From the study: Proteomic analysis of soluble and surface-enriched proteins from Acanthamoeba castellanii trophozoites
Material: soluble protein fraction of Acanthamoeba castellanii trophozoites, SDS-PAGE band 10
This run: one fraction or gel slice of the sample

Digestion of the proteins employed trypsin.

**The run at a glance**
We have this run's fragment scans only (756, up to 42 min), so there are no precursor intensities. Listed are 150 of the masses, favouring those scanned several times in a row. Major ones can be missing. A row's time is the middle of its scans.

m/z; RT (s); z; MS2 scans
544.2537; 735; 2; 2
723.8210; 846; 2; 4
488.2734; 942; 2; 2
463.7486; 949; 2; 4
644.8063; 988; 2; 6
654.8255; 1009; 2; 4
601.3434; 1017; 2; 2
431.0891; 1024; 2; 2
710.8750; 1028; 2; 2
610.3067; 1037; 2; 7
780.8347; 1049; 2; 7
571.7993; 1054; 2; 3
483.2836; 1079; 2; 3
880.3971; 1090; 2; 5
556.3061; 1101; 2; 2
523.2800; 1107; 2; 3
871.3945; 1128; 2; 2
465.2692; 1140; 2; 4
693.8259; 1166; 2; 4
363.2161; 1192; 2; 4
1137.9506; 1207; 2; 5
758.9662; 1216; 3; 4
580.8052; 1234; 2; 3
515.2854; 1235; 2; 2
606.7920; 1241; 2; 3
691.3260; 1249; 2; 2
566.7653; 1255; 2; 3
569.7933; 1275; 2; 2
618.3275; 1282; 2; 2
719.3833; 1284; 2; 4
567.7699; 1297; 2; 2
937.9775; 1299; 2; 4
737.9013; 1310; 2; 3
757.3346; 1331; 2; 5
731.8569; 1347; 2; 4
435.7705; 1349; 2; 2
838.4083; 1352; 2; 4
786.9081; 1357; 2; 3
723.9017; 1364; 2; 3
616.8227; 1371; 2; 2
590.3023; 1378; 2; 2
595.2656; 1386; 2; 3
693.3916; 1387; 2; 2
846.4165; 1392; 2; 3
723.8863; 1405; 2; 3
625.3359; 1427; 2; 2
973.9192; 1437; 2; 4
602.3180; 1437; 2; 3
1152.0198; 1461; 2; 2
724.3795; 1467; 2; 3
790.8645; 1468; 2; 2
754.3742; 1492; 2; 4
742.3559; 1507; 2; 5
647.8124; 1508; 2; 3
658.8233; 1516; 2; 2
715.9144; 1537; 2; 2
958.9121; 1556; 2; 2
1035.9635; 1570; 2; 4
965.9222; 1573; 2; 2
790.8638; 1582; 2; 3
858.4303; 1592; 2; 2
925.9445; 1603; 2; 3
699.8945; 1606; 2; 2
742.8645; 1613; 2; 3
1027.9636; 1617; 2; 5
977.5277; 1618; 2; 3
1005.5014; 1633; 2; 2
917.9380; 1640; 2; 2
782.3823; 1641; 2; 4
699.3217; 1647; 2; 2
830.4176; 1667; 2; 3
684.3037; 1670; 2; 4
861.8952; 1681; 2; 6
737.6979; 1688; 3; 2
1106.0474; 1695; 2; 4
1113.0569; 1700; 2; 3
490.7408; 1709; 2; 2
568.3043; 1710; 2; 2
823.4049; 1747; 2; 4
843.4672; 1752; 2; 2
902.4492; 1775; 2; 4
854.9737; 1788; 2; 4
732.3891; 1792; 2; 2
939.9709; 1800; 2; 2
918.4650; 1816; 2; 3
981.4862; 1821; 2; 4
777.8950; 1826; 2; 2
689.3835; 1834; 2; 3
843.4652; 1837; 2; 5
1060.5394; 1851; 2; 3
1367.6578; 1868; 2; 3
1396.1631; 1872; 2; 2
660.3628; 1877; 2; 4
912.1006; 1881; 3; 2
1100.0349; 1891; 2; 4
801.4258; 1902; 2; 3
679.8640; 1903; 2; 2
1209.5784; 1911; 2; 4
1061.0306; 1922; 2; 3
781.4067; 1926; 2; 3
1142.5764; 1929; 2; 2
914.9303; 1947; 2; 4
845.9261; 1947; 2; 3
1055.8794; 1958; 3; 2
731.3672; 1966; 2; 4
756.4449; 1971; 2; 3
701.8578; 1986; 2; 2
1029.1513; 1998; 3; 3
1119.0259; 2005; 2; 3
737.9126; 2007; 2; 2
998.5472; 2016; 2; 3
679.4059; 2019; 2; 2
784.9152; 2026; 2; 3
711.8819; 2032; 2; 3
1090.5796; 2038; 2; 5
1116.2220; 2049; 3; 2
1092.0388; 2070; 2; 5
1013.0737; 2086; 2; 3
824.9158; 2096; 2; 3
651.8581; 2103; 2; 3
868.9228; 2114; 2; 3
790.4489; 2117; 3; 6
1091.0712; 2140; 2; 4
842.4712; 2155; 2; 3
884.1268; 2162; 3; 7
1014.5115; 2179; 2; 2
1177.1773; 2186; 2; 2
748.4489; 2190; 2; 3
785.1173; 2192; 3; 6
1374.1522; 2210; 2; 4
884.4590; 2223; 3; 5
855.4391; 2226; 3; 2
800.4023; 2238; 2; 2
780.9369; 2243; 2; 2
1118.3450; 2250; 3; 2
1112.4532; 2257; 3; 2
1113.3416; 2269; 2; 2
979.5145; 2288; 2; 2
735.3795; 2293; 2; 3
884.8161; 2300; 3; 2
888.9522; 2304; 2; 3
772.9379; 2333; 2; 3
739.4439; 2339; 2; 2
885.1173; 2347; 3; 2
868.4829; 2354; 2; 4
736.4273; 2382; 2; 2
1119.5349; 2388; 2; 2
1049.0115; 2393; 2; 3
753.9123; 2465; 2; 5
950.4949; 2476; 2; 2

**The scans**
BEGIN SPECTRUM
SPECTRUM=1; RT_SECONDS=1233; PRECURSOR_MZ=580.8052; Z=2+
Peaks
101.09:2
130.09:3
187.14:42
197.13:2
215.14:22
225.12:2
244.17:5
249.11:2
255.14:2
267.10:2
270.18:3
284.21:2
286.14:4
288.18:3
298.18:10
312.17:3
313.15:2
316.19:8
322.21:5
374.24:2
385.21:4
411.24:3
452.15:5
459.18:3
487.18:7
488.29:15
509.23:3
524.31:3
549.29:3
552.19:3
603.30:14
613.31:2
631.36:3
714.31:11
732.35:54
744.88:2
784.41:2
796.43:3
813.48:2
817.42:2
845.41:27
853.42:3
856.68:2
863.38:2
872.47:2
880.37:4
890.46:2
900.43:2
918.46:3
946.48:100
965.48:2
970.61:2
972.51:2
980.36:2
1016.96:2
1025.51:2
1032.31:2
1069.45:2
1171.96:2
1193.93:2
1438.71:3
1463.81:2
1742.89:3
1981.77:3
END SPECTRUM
Top candidate: TLTIEDNQVK
Confidence in the match: 0.99
Alternatives: nothing close
Assigned peaks:
y3	374.24
y4	488.29
y5	603.30
y6	732.35
y7	845.41
y8	946.48
b2	215.14
b3	316.19
b2-H2O	197.13
b3-H2O	298.18
b4-H2O	411.24
a2	187.14
internal EDNQ	487.18

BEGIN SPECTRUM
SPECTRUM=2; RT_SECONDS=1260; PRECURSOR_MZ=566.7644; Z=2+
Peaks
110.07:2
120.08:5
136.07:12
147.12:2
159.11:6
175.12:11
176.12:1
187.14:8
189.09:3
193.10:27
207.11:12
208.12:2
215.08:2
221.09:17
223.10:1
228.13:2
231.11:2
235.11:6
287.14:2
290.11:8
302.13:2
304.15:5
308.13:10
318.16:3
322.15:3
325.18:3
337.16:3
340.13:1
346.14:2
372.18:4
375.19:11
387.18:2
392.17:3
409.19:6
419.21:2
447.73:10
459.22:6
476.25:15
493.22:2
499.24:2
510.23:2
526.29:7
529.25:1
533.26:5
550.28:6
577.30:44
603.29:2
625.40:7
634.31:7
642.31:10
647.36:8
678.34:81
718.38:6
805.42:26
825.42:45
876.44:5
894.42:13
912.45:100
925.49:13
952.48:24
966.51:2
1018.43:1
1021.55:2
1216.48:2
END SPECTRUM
Top candidate: GYSFTTTAER
Confidence in the match: 0.99
Alternatives: nothing close
Assigned peaks:
y1	175.12
y2	304.15
y3	375.19
y4	476.25
y5	577.30
y6	678.34
y7	825.42
y8	912.45
b2	221.09
b3	308.13
y2-NH3	287.14
y4-NH3	459.22
y8-H2O	894.42
y8-H2O^2	447.73
y9-H2O^2	529.25
b3-H2O	290.11
a2	193.10
internal SF-CO	207.11
internal SF	235.11
Imm-F	120.08
Imm-Y	136.07

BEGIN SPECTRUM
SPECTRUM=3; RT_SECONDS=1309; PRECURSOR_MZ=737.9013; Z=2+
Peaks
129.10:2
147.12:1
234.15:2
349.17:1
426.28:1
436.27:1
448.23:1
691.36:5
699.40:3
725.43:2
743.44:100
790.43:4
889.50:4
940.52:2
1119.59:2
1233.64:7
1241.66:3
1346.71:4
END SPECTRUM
Top candidate: KINTEVVGVSVDSK
Confidence in the match: 0.99
Alternatives: nothing close
Assigned peaks:
y1	147.12
y2	234.15
y3	349.17
y4	448.23
y7	691.36
y8	790.43
y9	889.50
y11	1119.59
y12	1233.64
y13	1346.71
b9	940.52
b12	1241.66
y1-H2O	129.10

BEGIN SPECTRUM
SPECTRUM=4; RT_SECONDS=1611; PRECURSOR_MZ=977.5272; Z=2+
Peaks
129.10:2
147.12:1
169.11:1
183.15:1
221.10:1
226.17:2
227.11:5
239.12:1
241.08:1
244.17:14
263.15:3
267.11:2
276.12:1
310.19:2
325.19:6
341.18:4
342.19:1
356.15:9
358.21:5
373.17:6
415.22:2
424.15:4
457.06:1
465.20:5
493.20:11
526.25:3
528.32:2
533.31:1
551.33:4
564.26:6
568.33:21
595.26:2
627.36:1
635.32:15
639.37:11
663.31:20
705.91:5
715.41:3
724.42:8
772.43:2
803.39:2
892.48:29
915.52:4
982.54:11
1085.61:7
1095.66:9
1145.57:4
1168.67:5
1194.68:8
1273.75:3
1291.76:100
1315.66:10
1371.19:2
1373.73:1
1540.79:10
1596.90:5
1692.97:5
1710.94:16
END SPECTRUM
Top candidate: VAPEEHPVLLTEAPLNPK
Confidence in the match: 0.99
Alternatives: nothing close
Assigned peaks:
y2	244.17
y3	358.21
y5	568.33
y6	639.37
y9	982.54
y10	1095.66
y11	1194.68
y12	1291.76
y16^2	892.48
b5	526.25
b6	663.31
b10	1085.61
b12	1315.66
b15	1596.90
b16	1710.94
y1-H2O	129.10
y3-NH3	341.18
y5-NH3	551.33
y12-H2O	1273.75
y13-H2O^2	705.91
y14-NH3	1540.79
b11-H2O	1168.67
a6	635.32
internal EH	267.11
internal PLN	325.19
internal PEE	356.15
internal LTEA	415.22
internal PEEH	493.20

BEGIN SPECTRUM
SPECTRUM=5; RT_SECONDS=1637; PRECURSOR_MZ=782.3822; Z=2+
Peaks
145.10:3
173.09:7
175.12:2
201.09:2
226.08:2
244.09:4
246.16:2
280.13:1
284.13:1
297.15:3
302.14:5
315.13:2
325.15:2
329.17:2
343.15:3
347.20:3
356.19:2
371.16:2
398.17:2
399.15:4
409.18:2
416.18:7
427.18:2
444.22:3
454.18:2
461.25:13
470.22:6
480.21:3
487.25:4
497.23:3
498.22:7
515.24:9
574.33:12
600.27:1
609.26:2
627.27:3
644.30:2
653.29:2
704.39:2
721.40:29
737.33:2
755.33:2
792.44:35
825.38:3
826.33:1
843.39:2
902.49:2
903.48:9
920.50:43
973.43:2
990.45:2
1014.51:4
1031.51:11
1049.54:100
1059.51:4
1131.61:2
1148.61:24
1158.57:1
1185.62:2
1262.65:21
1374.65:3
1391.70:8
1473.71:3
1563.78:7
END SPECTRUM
Top candidate: TAENVEQAFINTAR
Confidence in the match: 0.99
Alternatives: nothing close
Assigned peaks:
y1	175.12
y2	246.16
y3	347.20
y4	461.25
y5	574.33
y6	721.40
y7	792.44
y8	920.50
y9	1049.54
y10	1148.61
y11	1262.65
y12	1391.70
b2	173.09
b3	302.14
b4	416.18
b5	515.24
b6	644.30
b8	843.39
b9	990.45
y4-NH3	444.22
y8-H2O	902.49
y8-NH3	903.48
y9-H2O	1031.51
y12-NH3	1374.65
b4-H2O	398.17
b4-NH3	399.15
b5-H2O	497.23
b5-NH3	498.22
b6-NH3	627.27
b7-NH3	755.33
b8-H2O	825.38
b9-NH3	973.43
a2	145.10
a5	487.25
parent	1563.78
internal AE	201.09
internal EN-H2O	226.08
internal EN	244.09
internal AEN	315.13

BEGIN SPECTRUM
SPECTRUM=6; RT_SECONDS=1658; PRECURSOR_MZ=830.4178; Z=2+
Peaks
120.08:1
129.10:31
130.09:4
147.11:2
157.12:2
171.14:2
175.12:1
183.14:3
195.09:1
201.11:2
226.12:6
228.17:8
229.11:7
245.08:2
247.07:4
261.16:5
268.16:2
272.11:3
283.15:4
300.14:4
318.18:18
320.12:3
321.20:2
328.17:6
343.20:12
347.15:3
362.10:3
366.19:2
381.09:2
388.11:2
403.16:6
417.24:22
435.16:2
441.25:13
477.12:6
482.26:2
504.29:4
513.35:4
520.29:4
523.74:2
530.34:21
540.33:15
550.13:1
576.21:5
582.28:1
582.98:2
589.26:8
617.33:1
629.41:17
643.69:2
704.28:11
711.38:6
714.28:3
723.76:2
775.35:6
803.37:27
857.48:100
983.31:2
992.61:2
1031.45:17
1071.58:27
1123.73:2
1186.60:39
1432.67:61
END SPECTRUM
Top candidate: VKDMDDVPMVLVGNK
Confidence in the match: 0.99
Alternatives: nothing close
Assigned peaks:
y2	261.16
y3	318.18
y4	417.24
y5	530.34
y6	629.41
y8	857.48
y10	1071.58
y11	1186.60
y13	1432.67
b2	228.17
b3	343.20
b5	589.26
b6	704.28
b7	803.37
b9	1031.45
y1-H2O	129.10
internal VPM	328.17
internal DMD	362.10
internal PMVL	441.25
internal DMDD	477.12
internal PMVLV	540.33

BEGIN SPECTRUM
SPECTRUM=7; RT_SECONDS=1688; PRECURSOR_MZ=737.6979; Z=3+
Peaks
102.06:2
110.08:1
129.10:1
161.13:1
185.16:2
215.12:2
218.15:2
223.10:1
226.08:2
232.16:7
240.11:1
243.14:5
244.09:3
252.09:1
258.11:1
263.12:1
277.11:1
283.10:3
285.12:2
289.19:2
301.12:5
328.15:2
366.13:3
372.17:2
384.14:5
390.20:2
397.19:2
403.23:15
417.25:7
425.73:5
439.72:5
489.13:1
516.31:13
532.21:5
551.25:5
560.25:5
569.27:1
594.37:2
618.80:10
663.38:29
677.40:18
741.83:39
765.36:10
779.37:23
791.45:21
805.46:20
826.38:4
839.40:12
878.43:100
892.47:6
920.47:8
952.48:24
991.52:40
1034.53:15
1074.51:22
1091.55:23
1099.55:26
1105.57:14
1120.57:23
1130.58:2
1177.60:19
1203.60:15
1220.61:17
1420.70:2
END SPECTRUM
Top candidate: LGEHNIDVLEGNEQFINAAK
Confidence in the match: 0.99
Alternatives: nothing close
Assigned peaks:
y2	218.15
y3	289.19
y4	403.23
y5	516.31
y6	663.38
y7	791.45
y8	920.47
y9	1034.53
y10	1091.55
y11	1220.61
b5	551.25
b7	779.37
b7^2	390.20
b8	878.43
b8^2	439.72
b9	991.52
b10	1120.57
b11	1177.60
b13	1420.70
y10-NH3	1074.51
y11-NH3	1203.60
y14-H2O^2	765.36
b15-H2O^2	839.40
internal NE-H2O	226.08
internal LE	243.14
internal NE	244.09
internal EQ	258.11
internal EGN-H2O	283.10
internal EGN	301.12

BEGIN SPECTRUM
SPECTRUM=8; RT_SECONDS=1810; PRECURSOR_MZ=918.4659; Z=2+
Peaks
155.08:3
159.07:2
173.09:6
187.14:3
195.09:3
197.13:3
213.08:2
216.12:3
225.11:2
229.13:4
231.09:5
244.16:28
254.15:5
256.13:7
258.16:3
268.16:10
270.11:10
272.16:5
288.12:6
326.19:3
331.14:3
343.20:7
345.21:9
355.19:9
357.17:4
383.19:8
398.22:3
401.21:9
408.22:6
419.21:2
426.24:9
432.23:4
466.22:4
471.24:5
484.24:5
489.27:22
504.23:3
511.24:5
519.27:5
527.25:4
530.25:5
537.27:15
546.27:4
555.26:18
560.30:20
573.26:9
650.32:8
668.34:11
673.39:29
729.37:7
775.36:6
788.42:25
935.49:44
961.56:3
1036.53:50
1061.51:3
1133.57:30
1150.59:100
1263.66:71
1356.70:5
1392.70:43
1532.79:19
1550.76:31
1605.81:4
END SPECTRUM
Top candidate: ATLGTELNTFDLAGSTPK
Confidence in the match: 0.99
Alternatives: nothing close
Assigned peaks:
y2	244.16
y3	345.21
y4	432.23
y5	489.27
y6	560.30
y7	673.39
y8	788.42
y9	935.49
y10	1036.53
y11	1150.59
y12	1263.66
y13	1392.70
y15	1550.76
b2	173.09
b4	343.20
y5-H2O	471.24
y11-NH3	1133.57
y15-H2O	1532.79
b2-H2O	155.08
b3-H2O	268.16
b5-H2O	426.24
b6-H2O	555.26
b7-H2O	668.34
internal GT	159.07
internal TE-H2O	213.08
internal TE	231.09
internal TLG-H2O	254.15
internal GTE-H2O	270.11
internal TLG	272.16
internal GTE	288.12
internal ELN	357.17
internal LGTE	401.21

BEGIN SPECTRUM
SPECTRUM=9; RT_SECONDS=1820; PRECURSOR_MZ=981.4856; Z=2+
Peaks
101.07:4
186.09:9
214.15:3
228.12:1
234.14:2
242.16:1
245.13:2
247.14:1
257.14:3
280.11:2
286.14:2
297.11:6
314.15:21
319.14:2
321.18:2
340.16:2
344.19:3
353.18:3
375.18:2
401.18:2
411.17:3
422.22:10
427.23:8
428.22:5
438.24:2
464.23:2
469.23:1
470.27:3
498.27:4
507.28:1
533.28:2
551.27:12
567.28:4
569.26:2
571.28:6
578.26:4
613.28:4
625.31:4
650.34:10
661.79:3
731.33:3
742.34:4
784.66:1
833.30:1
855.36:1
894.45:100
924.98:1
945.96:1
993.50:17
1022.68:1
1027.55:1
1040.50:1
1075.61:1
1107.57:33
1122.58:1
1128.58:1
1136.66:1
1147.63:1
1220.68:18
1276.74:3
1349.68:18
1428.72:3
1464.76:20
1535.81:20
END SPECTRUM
Top candidate: GQQLADELNVPFVETSSK
Confidence in the match: 0.99
Alternatives: nothing close
Assigned peaks:
y2	234.14
y3	321.18
y4	422.22
y5	551.27
y6	650.34
y8	894.45
y9	993.50
y10	1107.57
y11	1220.68
y12	1349.68
y13	1464.76
y14	1535.81
b2	186.09
b3	314.15
b4	427.23
b5	498.27
b6	613.28
b7	742.34
b3-NH3	297.11
a3	286.14
a5	470.27
internal FV	247.14
internal QLAD	428.22

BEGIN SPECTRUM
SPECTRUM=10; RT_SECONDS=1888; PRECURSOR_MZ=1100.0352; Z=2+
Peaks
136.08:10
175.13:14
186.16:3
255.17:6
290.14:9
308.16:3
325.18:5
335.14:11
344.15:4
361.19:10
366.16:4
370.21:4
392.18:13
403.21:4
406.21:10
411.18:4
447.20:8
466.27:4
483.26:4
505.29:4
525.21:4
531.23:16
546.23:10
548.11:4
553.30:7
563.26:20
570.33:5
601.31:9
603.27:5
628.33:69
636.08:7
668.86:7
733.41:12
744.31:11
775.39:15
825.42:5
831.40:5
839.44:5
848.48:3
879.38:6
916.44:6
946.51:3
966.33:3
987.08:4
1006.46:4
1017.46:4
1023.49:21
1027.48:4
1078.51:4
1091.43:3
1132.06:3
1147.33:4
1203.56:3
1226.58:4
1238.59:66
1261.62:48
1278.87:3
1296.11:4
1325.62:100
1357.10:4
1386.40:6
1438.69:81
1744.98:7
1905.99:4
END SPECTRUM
Top candidate: DLYGNVVLSGGTTM[Oxidation]FPGIADR
Confidence in the match: 0.99
Alternatives: nothing close
Assigned peaks:
y1	175.13
y2	290.14
y3	361.19
y6	628.33
y7	775.39
y9	1023.49
y12	1238.59
y13	1325.62
y14	1438.69
b3	392.18
b5	563.26
y3-NH3	344.15
y9-NH3	1006.46
y13-CH4SO	1261.62
b5-NH3	546.23
internal YGN	335.14
internal GNVV	370.21

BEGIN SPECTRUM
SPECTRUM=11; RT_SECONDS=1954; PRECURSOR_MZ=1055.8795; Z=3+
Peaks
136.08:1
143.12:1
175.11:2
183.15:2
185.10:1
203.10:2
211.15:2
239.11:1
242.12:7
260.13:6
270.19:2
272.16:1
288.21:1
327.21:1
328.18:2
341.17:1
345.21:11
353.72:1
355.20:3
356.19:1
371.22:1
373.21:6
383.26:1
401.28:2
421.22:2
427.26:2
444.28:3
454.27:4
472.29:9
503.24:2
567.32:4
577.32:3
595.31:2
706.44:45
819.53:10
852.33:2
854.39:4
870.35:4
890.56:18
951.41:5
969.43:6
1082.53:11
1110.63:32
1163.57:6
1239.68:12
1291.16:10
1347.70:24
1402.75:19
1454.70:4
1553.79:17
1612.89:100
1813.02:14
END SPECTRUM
Top candidate: TTGIVLDSGDGVTHTVPIYEGYALPHAILR
Confidence in the match: 0.99
Alternatives: nothing close
Assigned peaks:
y1	175.11
y2	288.21
y3	401.28
y6	706.44
y6^2	353.72
y7	819.53
y8	890.56
y10	1110.63
y11	1239.68
y12	1402.75
y14	1612.89
y16	1813.02
y24^2	1291.16
b2	203.10
b3	260.13
b4	373.21
b5	472.29
b15	1454.70
b16	1553.79
b26^2	1347.70
y6-NH3^2	345.21
b2-H2O	185.10
b3-H2O	242.12
b4-H2O	355.20
b5-H2O	454.27
a5	444.28
internal TH	239.11
internal GIV	270.19
internal TGI	272.16
internal VLD	328.18
b4-H2O isotope	356.19

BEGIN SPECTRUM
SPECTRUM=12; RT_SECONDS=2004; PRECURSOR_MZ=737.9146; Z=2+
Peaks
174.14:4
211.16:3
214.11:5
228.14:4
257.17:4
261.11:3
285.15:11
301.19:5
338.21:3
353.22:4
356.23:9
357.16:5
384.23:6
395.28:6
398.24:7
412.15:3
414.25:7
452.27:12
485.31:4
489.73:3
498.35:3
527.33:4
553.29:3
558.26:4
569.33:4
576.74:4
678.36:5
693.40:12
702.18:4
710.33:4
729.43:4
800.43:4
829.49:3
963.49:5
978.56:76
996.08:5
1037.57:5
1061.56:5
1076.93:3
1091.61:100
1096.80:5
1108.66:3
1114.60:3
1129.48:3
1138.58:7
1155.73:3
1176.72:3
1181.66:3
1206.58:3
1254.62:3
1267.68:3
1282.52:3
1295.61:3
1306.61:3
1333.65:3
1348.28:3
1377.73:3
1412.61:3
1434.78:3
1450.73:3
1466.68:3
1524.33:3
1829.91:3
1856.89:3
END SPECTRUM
Top candidate: GAVGVLGDLAHALGPK
Confidence in the match: 0.95
Alternatives: nothing close
Assigned peaks:
y3	301.19
y5	485.31
y7	693.40
y10	978.56
y11	1091.61
b3	228.14
b4	285.15
b5	384.23
b12	1061.56
y9-H2O^2	452.27
a5	356.23
parent-NH3^2	729.43

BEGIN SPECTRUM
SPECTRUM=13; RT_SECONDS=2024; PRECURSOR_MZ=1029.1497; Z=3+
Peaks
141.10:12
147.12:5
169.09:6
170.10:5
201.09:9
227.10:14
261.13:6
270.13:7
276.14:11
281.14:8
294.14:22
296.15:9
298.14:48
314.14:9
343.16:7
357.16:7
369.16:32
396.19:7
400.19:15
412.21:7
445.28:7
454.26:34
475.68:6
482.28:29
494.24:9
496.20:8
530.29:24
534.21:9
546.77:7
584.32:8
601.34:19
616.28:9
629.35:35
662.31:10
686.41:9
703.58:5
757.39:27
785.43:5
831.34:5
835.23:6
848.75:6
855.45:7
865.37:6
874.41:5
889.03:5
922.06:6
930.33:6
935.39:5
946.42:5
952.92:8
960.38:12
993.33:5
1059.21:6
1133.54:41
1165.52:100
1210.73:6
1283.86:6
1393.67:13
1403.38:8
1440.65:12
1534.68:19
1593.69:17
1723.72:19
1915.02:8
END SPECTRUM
Top candidate: APEALFQPSFLGMESAGIHETTYNSIM[Oxidation]K
Confidence in the match: 0.80
Alternatives: APEALFQPSFLGM[Oxidation]ESAGIHETTYNSIMK (0.10)
Too few site-determining ions to place the modification firmly.
Assigned peaks for the first candidate:
y2	294.14
y4	494.24
b2	169.09
b3	298.14
b4	369.16
b5	482.28
b6	629.35
b7	757.39
y2-H2O	276.14
y5-NH3^2	296.15
a2	141.10
a3	270.13
a5	454.26
a6	601.34

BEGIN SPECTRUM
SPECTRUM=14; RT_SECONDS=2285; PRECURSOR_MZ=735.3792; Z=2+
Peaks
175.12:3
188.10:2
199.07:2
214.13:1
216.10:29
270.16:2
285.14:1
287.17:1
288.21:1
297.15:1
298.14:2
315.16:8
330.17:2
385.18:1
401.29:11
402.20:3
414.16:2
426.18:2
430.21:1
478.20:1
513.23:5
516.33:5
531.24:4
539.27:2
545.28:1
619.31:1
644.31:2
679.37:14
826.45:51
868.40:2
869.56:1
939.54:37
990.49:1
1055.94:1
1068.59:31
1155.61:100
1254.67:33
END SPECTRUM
Top candidate: TNVSEIFYDLIR
Confidence in the match: 0.99
Alternatives: nothing close
Assigned peaks:
y1	175.12
y3	401.29
y4	516.33
y5	679.37
y6	826.45
y7	939.54
y8	1068.59
y9	1155.61
y10	1254.67
b2	216.10
b3	315.16
b4	402.20
b5	531.24
b6	644.31
y10-NH3^2	619.31
b2-NH3	199.07
b3-H2O	297.15
b3-NH3	298.14
b4-NH3	385.18
b5-H2O	513.23
a2	188.10
a3	287.17
internal SEI	330.17

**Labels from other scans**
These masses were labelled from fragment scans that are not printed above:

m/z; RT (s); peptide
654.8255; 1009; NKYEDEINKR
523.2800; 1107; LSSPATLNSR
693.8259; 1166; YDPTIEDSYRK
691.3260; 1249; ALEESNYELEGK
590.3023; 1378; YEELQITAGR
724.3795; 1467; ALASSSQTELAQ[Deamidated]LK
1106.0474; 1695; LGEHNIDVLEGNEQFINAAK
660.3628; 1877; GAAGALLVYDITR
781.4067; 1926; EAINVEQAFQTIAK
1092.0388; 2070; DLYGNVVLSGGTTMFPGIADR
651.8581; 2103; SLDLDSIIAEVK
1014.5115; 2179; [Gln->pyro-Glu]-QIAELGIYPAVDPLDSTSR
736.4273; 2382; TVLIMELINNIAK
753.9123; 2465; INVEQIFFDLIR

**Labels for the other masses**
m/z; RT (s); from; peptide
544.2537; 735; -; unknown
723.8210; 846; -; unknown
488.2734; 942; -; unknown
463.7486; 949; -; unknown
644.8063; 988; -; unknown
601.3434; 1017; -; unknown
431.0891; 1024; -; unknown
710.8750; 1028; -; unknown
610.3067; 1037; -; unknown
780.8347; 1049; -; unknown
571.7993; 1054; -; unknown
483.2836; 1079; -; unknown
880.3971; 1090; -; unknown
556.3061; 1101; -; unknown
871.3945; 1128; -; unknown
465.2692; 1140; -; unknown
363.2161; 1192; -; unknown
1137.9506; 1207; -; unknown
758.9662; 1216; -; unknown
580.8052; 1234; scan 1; TLTIEDNQVK
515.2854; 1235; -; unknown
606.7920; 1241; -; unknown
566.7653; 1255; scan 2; GYSFTTTAER
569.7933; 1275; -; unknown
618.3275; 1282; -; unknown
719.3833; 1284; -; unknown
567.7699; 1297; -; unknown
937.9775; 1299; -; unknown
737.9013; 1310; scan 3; KINTEVVGVSVDSK
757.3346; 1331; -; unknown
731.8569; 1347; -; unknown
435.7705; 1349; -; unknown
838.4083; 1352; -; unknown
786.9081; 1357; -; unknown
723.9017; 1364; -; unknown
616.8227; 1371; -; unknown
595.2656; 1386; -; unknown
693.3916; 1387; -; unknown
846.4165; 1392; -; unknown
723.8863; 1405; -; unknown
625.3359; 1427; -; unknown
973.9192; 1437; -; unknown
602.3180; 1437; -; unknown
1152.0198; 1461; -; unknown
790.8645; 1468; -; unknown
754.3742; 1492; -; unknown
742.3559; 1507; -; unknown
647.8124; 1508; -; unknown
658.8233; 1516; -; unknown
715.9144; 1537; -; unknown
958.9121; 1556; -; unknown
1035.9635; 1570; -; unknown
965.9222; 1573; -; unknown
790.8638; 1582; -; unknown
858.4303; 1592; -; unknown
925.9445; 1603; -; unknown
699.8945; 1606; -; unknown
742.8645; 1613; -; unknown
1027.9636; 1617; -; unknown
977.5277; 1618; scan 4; VAPEEHPVLLTEAPLNPK
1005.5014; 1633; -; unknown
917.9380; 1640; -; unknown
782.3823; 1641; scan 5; TAENVEQAFINTAR
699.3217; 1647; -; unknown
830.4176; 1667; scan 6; VKDMDDVPMVLVGNK
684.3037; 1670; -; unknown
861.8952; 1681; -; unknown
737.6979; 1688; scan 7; LGEHNIDVLEGNEQFINAAK
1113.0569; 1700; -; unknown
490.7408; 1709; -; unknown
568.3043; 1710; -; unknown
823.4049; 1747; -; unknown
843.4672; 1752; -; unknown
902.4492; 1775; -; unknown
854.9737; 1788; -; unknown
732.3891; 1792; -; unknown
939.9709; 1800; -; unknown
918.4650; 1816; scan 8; ATLGTELNTFDLAGSTPK
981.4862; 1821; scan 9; GQQLADELNVPFVETSSK
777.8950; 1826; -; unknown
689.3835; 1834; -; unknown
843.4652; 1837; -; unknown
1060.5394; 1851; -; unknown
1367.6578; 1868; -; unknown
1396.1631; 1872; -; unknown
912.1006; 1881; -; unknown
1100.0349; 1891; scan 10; DLYGNVVLSGGTTM[Oxidation]FPGIADR
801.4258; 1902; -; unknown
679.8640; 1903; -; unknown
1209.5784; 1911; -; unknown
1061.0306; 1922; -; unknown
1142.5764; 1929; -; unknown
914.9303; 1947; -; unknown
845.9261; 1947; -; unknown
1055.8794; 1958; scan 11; TTGIVLDSGDGVTHTVPIYEGYALPHAILR
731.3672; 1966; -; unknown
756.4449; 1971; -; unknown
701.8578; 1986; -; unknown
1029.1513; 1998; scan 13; APEALFQPSFLGMESAGIHETTYNSIM[Oxidation]K (site uncertain)
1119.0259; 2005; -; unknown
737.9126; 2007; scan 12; GAVGVLGDLAHALGPK
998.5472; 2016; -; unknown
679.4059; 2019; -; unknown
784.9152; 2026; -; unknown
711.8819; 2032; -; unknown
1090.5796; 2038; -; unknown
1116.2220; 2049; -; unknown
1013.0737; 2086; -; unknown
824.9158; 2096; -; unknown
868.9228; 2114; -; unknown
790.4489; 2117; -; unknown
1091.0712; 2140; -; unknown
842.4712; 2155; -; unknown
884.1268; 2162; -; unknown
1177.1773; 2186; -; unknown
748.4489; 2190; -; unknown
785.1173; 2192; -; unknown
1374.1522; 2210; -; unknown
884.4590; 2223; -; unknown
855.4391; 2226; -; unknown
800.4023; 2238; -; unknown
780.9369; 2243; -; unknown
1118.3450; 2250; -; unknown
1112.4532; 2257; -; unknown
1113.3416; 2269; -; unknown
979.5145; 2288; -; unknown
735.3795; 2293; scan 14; TNVSEIFYDLIR
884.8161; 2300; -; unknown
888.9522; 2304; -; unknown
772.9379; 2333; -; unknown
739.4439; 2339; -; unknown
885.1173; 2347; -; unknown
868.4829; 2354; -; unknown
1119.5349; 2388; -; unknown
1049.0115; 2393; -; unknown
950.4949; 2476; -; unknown